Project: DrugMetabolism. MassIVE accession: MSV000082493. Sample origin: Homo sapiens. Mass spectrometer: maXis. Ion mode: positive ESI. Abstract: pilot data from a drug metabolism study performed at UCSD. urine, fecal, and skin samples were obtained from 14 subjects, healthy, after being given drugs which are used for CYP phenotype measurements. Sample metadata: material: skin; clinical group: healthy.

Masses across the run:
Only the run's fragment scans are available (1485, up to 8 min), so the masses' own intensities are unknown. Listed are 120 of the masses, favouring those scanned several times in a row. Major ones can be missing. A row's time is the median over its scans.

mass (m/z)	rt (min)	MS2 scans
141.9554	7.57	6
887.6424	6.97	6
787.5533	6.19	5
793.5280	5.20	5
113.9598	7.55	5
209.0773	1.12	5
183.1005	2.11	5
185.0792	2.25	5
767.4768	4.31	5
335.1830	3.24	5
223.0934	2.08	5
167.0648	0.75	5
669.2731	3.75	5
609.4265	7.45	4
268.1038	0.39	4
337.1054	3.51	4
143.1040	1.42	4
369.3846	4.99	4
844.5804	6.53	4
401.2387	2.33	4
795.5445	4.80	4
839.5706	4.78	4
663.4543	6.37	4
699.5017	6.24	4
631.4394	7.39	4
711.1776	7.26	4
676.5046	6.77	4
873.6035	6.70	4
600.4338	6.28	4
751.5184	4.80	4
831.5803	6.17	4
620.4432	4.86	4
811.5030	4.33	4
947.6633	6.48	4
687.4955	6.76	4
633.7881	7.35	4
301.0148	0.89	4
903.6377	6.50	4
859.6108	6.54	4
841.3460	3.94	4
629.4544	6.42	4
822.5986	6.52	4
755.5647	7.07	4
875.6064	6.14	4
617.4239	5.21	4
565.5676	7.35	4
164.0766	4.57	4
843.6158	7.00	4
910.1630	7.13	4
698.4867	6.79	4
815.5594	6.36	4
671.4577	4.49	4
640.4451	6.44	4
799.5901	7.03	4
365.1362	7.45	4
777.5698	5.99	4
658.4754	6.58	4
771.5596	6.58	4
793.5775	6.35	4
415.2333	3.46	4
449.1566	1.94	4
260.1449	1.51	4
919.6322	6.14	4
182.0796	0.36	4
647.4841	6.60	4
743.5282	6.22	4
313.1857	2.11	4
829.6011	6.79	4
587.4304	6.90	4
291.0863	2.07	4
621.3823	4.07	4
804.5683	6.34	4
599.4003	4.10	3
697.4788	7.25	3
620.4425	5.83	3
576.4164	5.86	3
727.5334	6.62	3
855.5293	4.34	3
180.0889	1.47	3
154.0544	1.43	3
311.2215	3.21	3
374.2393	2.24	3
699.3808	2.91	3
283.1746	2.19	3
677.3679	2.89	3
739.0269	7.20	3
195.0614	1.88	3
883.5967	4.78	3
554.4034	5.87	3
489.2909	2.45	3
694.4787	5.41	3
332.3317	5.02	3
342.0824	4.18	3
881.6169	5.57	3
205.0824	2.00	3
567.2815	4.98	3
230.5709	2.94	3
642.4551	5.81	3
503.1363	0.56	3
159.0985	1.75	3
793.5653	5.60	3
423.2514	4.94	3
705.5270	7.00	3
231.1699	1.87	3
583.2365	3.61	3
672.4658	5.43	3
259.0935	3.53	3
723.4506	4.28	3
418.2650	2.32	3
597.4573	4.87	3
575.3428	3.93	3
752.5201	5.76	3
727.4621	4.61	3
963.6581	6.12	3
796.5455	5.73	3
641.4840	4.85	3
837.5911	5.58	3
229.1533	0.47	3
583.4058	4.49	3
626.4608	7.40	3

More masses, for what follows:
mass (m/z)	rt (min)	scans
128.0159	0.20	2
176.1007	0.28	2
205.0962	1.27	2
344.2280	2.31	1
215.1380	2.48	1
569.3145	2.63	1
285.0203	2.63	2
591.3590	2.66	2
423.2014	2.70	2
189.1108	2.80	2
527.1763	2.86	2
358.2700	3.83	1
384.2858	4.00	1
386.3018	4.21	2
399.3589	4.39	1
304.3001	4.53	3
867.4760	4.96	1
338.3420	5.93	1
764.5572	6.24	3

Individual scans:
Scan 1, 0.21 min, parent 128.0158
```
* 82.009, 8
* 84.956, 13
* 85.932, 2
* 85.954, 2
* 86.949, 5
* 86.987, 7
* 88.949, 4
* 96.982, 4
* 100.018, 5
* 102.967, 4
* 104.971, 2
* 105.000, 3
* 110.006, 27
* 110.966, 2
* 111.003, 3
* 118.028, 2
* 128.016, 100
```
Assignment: Tentatively Pyrithione, On1ccccc1=S (C5H5NOS, [M+H]+).

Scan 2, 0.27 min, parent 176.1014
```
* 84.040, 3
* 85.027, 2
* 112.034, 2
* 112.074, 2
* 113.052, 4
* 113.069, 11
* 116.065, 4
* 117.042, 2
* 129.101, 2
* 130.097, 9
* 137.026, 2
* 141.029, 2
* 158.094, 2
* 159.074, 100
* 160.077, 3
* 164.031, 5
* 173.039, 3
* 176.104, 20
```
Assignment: [M+H]+ of C6H13N3O3, probably Citrulline, NC(=O)NCCCC(N)C(=O)O. Estimated probability 0.86.
Assigned peaks:
176.104 precursor
159.074 C6H11N2O3+ (NH3 lost)
130.097 C5H12N3O+ (CH2O2 lost)
113.069 C5H9N2O+ (CH5NO2 lost)
Ranked candidates for C6H13N3O3 [M+H]+:
86% Citrulline, NC(=O)NCCCC(N)C(=O)O
14% something else

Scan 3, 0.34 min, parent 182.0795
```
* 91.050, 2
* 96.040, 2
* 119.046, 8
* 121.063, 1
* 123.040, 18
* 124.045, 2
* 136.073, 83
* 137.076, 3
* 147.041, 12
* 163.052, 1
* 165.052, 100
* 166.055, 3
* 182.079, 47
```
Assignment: Level 2: Tyrosine | C9H11NO3 | [M+H]+ | NC(Cc1ccc(O)cc1)C(=O)O.
Assigned peaks:
182.079 precursor
165.052 C9H9O3+ (NH3 lost)

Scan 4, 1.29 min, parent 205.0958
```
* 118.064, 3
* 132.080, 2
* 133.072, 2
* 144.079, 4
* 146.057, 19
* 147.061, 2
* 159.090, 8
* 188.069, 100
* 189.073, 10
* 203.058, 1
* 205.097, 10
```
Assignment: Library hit: Tryptophan; C11H12N2O2; [M+H]+; NC(Cc1c[nH]c2ccccc12)C(=O)O. Ambiguous: O=C(O)CNCc1c[nH]c2ccccc12 fits too.
Assigned peaks:
205.097 precursor
188.069 C11H10NO2+ (NH3 lost)
159.090 C10H11N2+ (CH2O2 lost)
144.079 C10H10N+ (CH3NO2 lost)
132.080 C9H10N+ (C2H3NO2 lost)
118.064 C8H8N+ (C3H5NO2 lost)

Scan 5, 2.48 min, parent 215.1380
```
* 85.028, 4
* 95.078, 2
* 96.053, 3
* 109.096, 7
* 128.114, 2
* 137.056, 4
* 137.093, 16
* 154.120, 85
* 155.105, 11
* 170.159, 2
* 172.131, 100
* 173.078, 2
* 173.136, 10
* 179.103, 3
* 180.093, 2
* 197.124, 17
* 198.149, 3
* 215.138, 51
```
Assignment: Tentatively Dethiobiotin, CC1NC(=O)NC1CCCCCC(=O)O (C10H18N2O3, [M+H]+). A better scan would help confirm this. Estimated probability 0.69.
Assigned peaks:
215.138 precursor
172.131 C9H18NO2+ (HNCO lost)
155.105 C9H15O2+ (CH4N2O lost)
137.093 C4H13N2O3+ (C6H6 lost)
Ranked candidates for C10H18N2O3 [M+H]+:
69% Dethiobiotin, CC1NC(=O)NC1CCCCCC(=O)O
31% something else

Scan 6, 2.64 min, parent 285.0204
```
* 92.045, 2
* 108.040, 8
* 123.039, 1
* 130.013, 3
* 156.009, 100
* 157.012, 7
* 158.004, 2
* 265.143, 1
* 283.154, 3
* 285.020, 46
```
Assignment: [M+H]+ of C10H9ClN4O2S: Sulfachloropyridazine, Nc1ccc(S(=O)(=O)Nc2ccc(Cl)nn2)cc1. Estimated probability 0.90. Likely class: Benzene and substituted derivatives.
Ranked candidates for C10H9ClN4O2S [M+H]+:
90% Sulfachloropyridazine, Nc1ccc(S(=O)(=O)Nc2ccc(Cl)nn2)cc1
4% Sulfaclozine, Nc1ccc(S(=O)(=O)Nc2cncc(Cl)n2)cc1
6% something else

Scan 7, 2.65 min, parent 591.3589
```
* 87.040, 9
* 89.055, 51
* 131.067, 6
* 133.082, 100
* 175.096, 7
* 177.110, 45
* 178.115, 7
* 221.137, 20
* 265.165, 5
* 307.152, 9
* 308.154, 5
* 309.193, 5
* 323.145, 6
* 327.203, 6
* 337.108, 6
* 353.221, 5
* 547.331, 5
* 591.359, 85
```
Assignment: [M+H]+ of C26H54O14: HO-PEG13-OH, OCCOCCOCCOCCOCCOCCOCCOCCOCCOCCOCCOCCOCCO. Some main peaks are unassigned, so the spectrum may be mixed.

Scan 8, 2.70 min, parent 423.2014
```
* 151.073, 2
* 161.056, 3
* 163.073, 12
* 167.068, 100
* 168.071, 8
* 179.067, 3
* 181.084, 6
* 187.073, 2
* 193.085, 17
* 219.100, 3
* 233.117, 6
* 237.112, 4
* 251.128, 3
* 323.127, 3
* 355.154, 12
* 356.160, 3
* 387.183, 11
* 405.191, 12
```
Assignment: Tentatively 5,5'-Dimethoxysecoisolariciresinol, COc1cc(CC(CO)C(CO)Cc2cc(OC)c(O)c(OC)c2)cc(OC)c1O (C22H30O8, [M+H]+). Estimated probability 0.58.
Assigned peaks:
405.191 C22H29O7+ (H2O lost)
355.154 C21H23O5+
233.117 C14H17O3+ (C8H14O5 lost)
193.085 C11H13O3+
181.084 C10H13O3+
167.068 C9H11O3+
Ranked candidates for C22H30O8 [M+H]+:
58% 5,5'-Dimethoxysecoisolariciresinol, COc1cc(CC(CO)C(CO)Cc2cc(OC)c(O)c(OC)c2)cc(OC)c1O
42% something else

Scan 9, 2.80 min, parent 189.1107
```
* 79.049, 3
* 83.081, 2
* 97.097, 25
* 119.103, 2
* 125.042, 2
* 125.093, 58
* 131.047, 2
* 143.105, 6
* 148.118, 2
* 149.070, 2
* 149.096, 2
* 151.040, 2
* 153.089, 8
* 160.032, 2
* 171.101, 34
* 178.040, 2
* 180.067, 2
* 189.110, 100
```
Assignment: [M+H]+, C9H16O4, O=C(O)CCCCCCCC(=O)O, Azelaic acid [level 2] In shorthand, FA 9:1;O2.
Assigned peaks:
189.110 precursor
171.101 C9H15O3+ (H2O lost)
143.105 C8H15O2+ (CH2O2 lost)

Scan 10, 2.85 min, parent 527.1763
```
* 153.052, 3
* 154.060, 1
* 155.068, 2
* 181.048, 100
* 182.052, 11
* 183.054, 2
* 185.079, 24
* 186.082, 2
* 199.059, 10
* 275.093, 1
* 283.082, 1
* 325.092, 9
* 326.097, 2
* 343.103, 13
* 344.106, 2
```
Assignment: Tentatively COc1cc(C(=O)OCC2OC(Oc3cc(OC)c(OC)c(OC)c3)C(O)C(O)C2O)cc(OC)c1O or a related isomer (C24H30O13, [M+H]+). Estimated probability 0.53.
Assigned peaks:
343.103 C15H19O9+ (C9H12O4 lost)
325.092 C15H17O8+
199.059 C9H11O5+
185.079 C9H13O4+
181.048 C9H9O4+
Ranked candidates for C24H30O13 [M+H]+:
12% COc1cc(C(=O)OCC2OC(Oc3cc(OC)c(OC)c(OC)c3)C(O)C(O)C2O)cc(OC)c1O
4% COc1cc(OC)c(OC2OC(COC(=O)c3cc(OC)c(O)c(OC)c3)C(O)C(O)C2O)c(OC)c1 (in silico)
84% something else

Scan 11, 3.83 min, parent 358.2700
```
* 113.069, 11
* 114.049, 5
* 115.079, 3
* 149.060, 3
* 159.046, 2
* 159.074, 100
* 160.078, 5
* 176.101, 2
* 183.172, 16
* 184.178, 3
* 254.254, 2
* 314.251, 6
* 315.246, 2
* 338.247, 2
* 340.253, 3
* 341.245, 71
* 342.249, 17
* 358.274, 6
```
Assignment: Tentatively Citrulline-C12:0, CCCCCCCCCCCC(=O)NC(CCCNC(N)=O)C(=O)O or a related isomer (C18H35N3O4, [M+H]+). This structure is predicted, not taken from a compound database. Estimated probability 0.87.
Assigned peaks:
341.245 C18H33N2O4+ (NH3 lost)
159.074 C6H11N2O3+ (C12H25NO lost)
113.069 C5H9N2O+

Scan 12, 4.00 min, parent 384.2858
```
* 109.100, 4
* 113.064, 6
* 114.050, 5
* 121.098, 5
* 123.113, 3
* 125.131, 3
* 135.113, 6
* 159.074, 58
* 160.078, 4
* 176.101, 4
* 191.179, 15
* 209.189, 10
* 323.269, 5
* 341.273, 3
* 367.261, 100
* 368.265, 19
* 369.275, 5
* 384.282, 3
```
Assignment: Probably FA 14:1 amide of citrulline, C20H37N3O4, as [M+H]+. Estimated probability 0.75.
Assigned peaks:
384.282 precursor
367.261 C20H35N2O4+ (NH3 lost)
323.269 C19H35N2O2+ (CH3NO2 lost)
209.189 C14H25O+ (C6H13N3O3 lost)
191.179 C14H23+ (C6H15N3O4 lost)
176.101 C6H14N3O3+
159.074 C6H11N2O3+
135.113 C5H15N2O2+
121.098 C4H13N2O2+
109.100 C8H13+

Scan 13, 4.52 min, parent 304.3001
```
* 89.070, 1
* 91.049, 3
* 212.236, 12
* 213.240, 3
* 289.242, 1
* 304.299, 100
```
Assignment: Benzododecinium, CCCCCCCCCCCC[N+](C)(C)Cc1ccccc1 or a close isomer (C21H38N, [M]+). Estimated probability 0.94. Likely class: Benzene and substituted derivatives.
Assigned peaks:
304.299 precursor
212.236 C14H30N+ (C7H8 lost)

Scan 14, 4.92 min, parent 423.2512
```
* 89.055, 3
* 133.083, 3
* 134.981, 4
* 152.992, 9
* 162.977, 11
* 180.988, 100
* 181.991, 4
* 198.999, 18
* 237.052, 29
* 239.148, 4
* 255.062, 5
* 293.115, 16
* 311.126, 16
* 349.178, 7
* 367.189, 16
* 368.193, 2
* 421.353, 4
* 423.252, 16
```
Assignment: [M+H]+ of C20H39O7P, probably dibutyl 2-dibutoxyphosphorylbutanedioate, CCCCOC(=O)CC(C(=O)OCCCC)P(=O)(OCCCC)OCCCC. Estimated probability 0.76.
Assigned peaks:
423.252 precursor
367.189 C16H32O7P+ (C4H8 lost)
349.178 C16H30O6P+ (C4H10O lost)
311.126 C12H24O7P+ (C8H16 lost)
293.115 C12H22O6P+ (C8H18O lost)
255.062 C8H16O7P+ (C12H24 lost)
237.052 C8H14O6P+ (C12H26O lost)
198.999 C4H8O7P+
180.988 C4H6O6P+
162.977 C4H4O5P+
Ranked candidates for C20H39O7P [M+H]+:
76% dibutyl 2-dibutoxyphosphorylbutanedioate, CCCCOC(=O)CC(C(=O)OCCCC)P(=O)(OCCCC)OCCCC
24% something else

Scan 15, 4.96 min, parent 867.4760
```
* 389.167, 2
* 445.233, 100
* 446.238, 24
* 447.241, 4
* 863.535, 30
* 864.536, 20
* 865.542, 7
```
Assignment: Appears at about the same time as scan 14, and the two masses fit one molecule, C20H39O7P, as [M+H]+ there and [2M+Na]+ here. Tentatively dibutyl 2-dibutoxyphosphorylbutanedioate, CCCCOC(=O)CC(C(=O)OCCCC)P(=O)(OCCCC)OCCCC (C20H39O7P, [2M+Na]+). Another ion of the same compound would help confirm this. Estimated probability 0.62.

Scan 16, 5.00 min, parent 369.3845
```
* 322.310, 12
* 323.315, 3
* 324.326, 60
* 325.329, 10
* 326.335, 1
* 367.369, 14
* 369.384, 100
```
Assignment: Tentatively Stearamidopropyl dimethylamine, CCCCCCCCCCCCCCCCCC(=O)NCCCN(C)C or a related isomer (C23H48N2O, [M+H]+). Estimated probability 0.68.
Assigned peaks:
369.384 precursor
324.326 C21H42NO+ (C2H7N lost)

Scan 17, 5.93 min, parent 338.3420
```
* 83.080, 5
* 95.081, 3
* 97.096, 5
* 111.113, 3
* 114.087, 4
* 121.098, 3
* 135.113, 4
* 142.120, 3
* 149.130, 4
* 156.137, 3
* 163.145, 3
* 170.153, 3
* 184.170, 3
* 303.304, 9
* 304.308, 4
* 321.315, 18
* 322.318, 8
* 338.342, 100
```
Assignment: Tentatively the lipid FA 22:1 amide (C22H43NO, [M+H]+). A better scan would help confirm this. Estimated probability 0.53.
Assigned peaks:
338.342 precursor
321.315 C22H41O+ (NH3 lost)
303.304 C22H39+ (H2O + NH3 lost)
184.170 C11H22NO+ (C11H22 lost)
170.153 C10H20NO+ (C12H24 lost)
156.137 C9H18NO+ (C13H26 lost)

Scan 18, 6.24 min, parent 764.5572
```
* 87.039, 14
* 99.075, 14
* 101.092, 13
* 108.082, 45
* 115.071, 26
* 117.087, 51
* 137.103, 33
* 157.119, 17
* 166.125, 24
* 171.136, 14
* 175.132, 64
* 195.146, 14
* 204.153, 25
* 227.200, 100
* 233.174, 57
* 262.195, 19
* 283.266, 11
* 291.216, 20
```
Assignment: Probably HexCer 36:2;O3, C42H79NO9, as [M+Na]+. Another ion of the same compound would help confirm this. Estimated probability 0.86.
Assigned peaks:
291.216 C15H31O5+
233.174 C12H25O4+
227.200 C14H27O2+
175.132 C9H19O3+
171.136 C10H19O2+
108.082 C7H10N+

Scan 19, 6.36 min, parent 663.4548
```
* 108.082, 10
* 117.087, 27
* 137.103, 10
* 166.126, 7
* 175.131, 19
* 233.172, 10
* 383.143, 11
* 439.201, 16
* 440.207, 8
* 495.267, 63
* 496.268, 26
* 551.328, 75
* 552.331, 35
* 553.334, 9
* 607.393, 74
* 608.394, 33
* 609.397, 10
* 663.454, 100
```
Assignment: Tentative: Tris(2,4-di-tert-butylphenyl)phosphate (C42H63O4P, [M+H]+), CC(C)(C)c1ccc(OP(=O)(Oc2ccc(C(C)(C)C)cc2C(C)(C)C)Oc2ccc(C(C)(C)C)cc2C(C)(C)C)c(C(C)(C)C)c1, or a close isomer.
Assigned peaks:
663.454 precursor
607.393 C38H56O4P+ (C4H8 lost)
551.328 C34H48O4P+ (C8H16 lost)
495.267 C30H40O4P+ (C12H24 lost)
439.201 C26H32O4P+
383.143 C22H24O4P+

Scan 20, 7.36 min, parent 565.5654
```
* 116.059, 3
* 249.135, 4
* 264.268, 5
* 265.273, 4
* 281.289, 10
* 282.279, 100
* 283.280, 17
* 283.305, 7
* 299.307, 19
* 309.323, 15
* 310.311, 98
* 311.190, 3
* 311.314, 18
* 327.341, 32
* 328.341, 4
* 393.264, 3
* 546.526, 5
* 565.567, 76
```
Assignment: Likely N-[2-(hexadecanoylamino)ethyl]octadecanamide, CCCCCCCCCCCCCCCCCC(=O)NCCNC(=O)CCCCCCCCCCCCCCC or a close isomer (C36H72N2O2, [M+H]+). Estimated probability 0.71.
Assigned peaks:
565.567 precursor
310.311 C20H40NO+
309.323 C20H41N2+
299.307 C18H39N2O+
282.279 C18H36NO+
264.268 C18H34N+

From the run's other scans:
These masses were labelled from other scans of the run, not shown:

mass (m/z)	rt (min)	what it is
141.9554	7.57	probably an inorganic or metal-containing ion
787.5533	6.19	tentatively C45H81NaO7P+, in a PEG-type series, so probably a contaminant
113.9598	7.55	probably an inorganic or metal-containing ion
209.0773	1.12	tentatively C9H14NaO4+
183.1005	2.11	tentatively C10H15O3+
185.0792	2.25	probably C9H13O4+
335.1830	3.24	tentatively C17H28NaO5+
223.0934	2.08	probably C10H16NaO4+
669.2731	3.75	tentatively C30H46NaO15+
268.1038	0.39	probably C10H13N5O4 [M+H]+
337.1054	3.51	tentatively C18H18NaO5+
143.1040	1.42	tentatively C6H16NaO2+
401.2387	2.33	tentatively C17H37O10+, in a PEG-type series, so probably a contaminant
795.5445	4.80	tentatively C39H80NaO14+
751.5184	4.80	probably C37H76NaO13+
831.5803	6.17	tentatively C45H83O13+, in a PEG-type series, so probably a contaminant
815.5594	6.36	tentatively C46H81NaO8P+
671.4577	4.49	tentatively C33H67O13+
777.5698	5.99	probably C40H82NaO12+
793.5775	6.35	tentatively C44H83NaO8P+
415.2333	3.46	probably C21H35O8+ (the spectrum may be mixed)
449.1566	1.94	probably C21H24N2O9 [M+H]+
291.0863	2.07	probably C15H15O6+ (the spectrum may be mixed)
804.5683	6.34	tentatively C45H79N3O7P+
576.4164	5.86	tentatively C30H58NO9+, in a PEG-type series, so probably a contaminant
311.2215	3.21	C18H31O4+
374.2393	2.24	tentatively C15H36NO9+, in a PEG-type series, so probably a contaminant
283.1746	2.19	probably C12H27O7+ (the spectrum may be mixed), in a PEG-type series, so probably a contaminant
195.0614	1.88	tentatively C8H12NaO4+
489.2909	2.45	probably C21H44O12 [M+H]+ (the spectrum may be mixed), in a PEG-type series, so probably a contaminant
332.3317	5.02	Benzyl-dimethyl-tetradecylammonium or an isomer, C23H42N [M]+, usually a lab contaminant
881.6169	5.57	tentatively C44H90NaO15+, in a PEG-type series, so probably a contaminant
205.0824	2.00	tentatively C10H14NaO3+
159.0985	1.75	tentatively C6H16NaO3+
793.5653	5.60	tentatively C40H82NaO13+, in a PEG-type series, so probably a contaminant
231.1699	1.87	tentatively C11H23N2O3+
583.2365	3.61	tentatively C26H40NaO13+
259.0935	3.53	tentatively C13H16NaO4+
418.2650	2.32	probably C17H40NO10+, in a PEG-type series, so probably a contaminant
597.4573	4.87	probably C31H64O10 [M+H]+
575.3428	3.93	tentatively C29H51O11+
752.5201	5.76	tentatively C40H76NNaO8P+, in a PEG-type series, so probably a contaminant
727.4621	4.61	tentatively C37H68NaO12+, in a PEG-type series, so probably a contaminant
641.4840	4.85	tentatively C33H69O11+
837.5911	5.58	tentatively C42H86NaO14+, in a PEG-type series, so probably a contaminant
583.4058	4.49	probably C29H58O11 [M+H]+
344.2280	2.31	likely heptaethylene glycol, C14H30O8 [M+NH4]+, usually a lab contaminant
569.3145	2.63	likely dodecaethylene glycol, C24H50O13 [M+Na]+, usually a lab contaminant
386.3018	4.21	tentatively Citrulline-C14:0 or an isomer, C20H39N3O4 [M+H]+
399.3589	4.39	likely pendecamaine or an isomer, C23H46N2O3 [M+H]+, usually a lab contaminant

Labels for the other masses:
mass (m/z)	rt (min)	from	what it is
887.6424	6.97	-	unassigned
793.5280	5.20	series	probably an ethoxylated polymer, one of a series 44.026 Da apart in neutral mass
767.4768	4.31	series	probably an ethoxylated polymer, one of a series 44.026 Da apart in neutral mass
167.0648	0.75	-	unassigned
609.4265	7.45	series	probably an ethoxylated polymer, one of a series 44.026 Da apart in neutral mass
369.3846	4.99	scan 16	tentatively Stearamidopropyl dimethylamine or an isomer, C23H48N2O [M+H]+, usually a lab contaminant
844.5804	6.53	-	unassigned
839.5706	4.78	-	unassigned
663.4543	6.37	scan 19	tentatively Tris(2,4-di-tert-butylphenyl)phosphate or an isomer, C42H63O4P [M+H]+, usually a lab contaminant
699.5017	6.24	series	probably an ethoxylated polymer, one of a series 44.026 Da apart in neutral mass
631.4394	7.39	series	probably an ethoxylated polymer, one of a series 44.026 Da apart in neutral mass
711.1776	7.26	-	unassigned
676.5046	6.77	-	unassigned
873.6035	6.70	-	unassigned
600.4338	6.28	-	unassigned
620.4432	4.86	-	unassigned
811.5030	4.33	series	probably an ethoxylated polymer, one of a series 44.026 Da apart in neutral mass
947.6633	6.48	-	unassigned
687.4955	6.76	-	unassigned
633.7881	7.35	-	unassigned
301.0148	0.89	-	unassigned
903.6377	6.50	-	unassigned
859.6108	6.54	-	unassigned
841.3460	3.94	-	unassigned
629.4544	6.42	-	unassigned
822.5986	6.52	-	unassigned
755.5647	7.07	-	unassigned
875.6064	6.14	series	probably an ethoxylated polymer, one of a series 44.026 Da apart in neutral mass
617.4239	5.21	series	probably an ethoxylated polymer, one of a series 44.026 Da apart in neutral mass
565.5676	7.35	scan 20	likely N-[2-(hexadecanoylamino)ethyl]octadecanamide or an isomer, C36H72N2O2 [M+H]+, usually a lab contaminant
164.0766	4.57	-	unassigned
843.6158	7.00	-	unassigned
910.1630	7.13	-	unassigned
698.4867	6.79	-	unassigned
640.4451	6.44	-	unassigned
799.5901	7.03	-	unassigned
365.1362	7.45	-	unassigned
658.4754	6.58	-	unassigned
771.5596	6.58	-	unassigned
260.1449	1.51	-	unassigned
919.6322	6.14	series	probably an ethoxylated polymer, one of a series 44.026 Da apart in neutral mass
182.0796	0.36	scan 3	putatively Tyrosine, C9H11NO3 [M+H]+
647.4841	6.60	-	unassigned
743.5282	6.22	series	probably an ethoxylated polymer, one of a series 44.026 Da apart in neutral mass
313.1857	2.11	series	probably an ethoxylated polymer, one of a series 44.026 Da apart in neutral mass
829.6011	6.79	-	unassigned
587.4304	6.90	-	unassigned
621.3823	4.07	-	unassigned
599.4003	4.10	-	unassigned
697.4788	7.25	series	probably an ethoxylated polymer, one of a series 44.026 Da apart in neutral mass
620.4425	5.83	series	probably an ethoxylated polymer, one of a series 44.026 Da apart in neutral mass
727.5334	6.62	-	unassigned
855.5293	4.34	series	probably an ethoxylated polymer, one of a series 44.026 Da apart in neutral mass
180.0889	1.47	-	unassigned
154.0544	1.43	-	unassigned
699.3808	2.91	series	probably an ethoxylated polymer, one of a series 44.026 Da apart in neutral mass
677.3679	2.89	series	probably an ethoxylated polymer, one of a series 44.026 Da apart in neutral mass
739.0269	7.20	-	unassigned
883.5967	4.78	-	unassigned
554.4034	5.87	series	probably an ethoxylated polymer, one of a series 44.026 Da apart in neutral mass
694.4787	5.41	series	probably an ethoxylated polymer, one of a series 44.026 Da apart in neutral mass
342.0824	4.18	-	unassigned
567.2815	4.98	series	probably an ethoxylated polymer, one of a series 44.026 Da apart in neutral mass
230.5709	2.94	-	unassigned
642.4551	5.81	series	probably an ethoxylated polymer, one of a series 44.026 Da apart in neutral mass
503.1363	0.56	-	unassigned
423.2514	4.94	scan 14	likely dibutyl 2-dibutoxyphosphorylbutanedioate, C20H39O7P [M+H]+, usually a lab contaminant
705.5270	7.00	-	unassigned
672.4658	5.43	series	probably an ethoxylated polymer, one of a series 44.026 Da apart in neutral mass
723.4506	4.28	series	probably an ethoxylated polymer, one of a series 44.026 Da apart in neutral mass
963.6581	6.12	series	probably an ethoxylated polymer, one of a series 44.026 Da apart in neutral mass
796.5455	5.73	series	probably an ethoxylated polymer, one of a series 44.026 Da apart in neutral mass
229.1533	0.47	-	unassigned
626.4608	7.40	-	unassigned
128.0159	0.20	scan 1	tentatively Pyrithione, C5H5NOS [M+H]+
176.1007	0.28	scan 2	likely Citrulline, C6H13N3O3 [M+H]+
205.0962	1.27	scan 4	putatively Tryptophan or an isomer, C11H12N2O2 [M+H]+
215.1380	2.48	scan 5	tentatively Dethiobiotin, C10H18N2O3 [M+H]+
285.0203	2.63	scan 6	Sulfachloropyridazine, C10H9ClN4O2S [M+H]+, often an added standard
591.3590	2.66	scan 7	likely HO-PEG13-OH, C26H54O14 [M+H]+ (the spectrum may be mixed), usually a lab contaminant
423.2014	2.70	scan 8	tentatively 5,5'-Dimethoxysecoisolariciresinol, C22H30O8 [M+H]+
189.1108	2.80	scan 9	putatively Azelaic acid, C9H16O4 [M+H]+
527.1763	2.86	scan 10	tentatively COc1cc(C(=O)OCC2OC(Oc3cc(OC)c(OC)c(OC)c3)C(O)C(O)C2O)cc(OC)c1O or an isomer, C24H30O13 [M+H]+
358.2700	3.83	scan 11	tentatively Citrulline-C12:0 or an isomer, C18H35N3O4 [M+H]+
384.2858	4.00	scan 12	likely FA 14:1 amide of citrulline, C20H37N3O4 [M+H]+
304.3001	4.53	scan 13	Benzododecinium or an isomer, C21H38N [M]+, usually a lab contaminant
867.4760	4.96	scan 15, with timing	probably [2M+Na]+ of the molecule that gives 423.2514 (likely dibutyl 2-dibutoxyphosphorylbutanedioate), usually a lab contaminant
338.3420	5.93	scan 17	tentatively FA 22:1 amide, C22H43NO [M+H]+, usually a lab contaminant
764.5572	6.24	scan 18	likely HexCer 36:2;O3, C42H79NO9 [M+Na]+

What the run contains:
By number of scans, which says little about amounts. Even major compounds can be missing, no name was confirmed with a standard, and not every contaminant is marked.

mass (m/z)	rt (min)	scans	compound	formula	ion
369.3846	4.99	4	tentatively Stearamidopropyl dimethylamine or an isomer, usually a lab contaminant	C23H48N2O	[M+H]+
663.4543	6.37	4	tentatively Tris(2,4-di-tert-butylphenyl)phosphate or an isomer, usually a lab contaminant	C42H63O4P	[M+H]+
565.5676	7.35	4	likely N-[2-(hexadecanoylamino)ethyl]octadecanamide or an isomer, usually a lab contaminant	C36H72N2O2	[M+H]+
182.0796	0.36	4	putatively Tyrosine	C9H11NO3	[M+H]+
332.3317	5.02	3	Benzyl-dimethyl-tetradecylammonium or an isomer, usually a lab contaminant	C23H42N	[M]+
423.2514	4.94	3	likely dibutyl 2-dibutoxyphosphorylbutanedioate, usually a lab contaminant	C20H39O7P	[M+H]+
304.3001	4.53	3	Benzododecinium or an isomer, usually a lab contaminant	C21H38N	[M]+
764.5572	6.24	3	likely HexCer 36:2;O3	C42H79NO9	[M+Na]+
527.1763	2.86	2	tentatively COc1cc(C(=O)OCC2OC(Oc3cc(OC)c(OC)c(OC)c3)C(O)C(O)C2O)cc(OC)c1O or an isomer	C24H30O13	[M+H]+
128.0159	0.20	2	tentatively Pyrithione	C5H5NOS	[M+H]+
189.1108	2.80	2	putatively Azelaic acid	C9H16O4	[M+H]+
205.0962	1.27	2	putatively Tryptophan or an isomer	C11H12N2O2	[M+H]+
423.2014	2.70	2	tentatively 5,5'-Dimethoxysecoisolariciresinol	C22H30O8	[M+H]+
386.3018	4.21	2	tentatively Citrulline-C14:0 or an isomer	C20H39N3O4	[M+H]+
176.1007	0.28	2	likely Citrulline	C6H13N3O3	[M+H]+
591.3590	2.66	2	likely HO-PEG13-OH (the spectrum may be mixed), usually a lab contaminant	C26H54O14	[M+H]+
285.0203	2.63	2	Sulfachloropyridazine, often an added standard	C10H9ClN4O2S	[M+H]+
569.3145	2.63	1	likely dodecaethylene glycol, usually a lab contaminant	C24H50O13	[M+Na]+
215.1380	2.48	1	tentatively Dethiobiotin	C10H18N2O3	[M+H]+
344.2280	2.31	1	likely heptaethylene glycol, usually a lab contaminant	C14H30O8	[M+NH4]+
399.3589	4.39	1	likely pendecamaine or an isomer, usually a lab contaminant	C23H46N2O3	[M+H]+
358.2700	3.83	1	tentatively Citrulline-C12:0 or an isomer	C18H35N3O4	[M+H]+
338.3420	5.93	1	tentatively FA 22:1 amide, usually a lab contaminant	C22H43NO	[M+H]+
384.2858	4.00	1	likely FA 14:1 amide of citrulline	C20H37N3O4	[M+H]+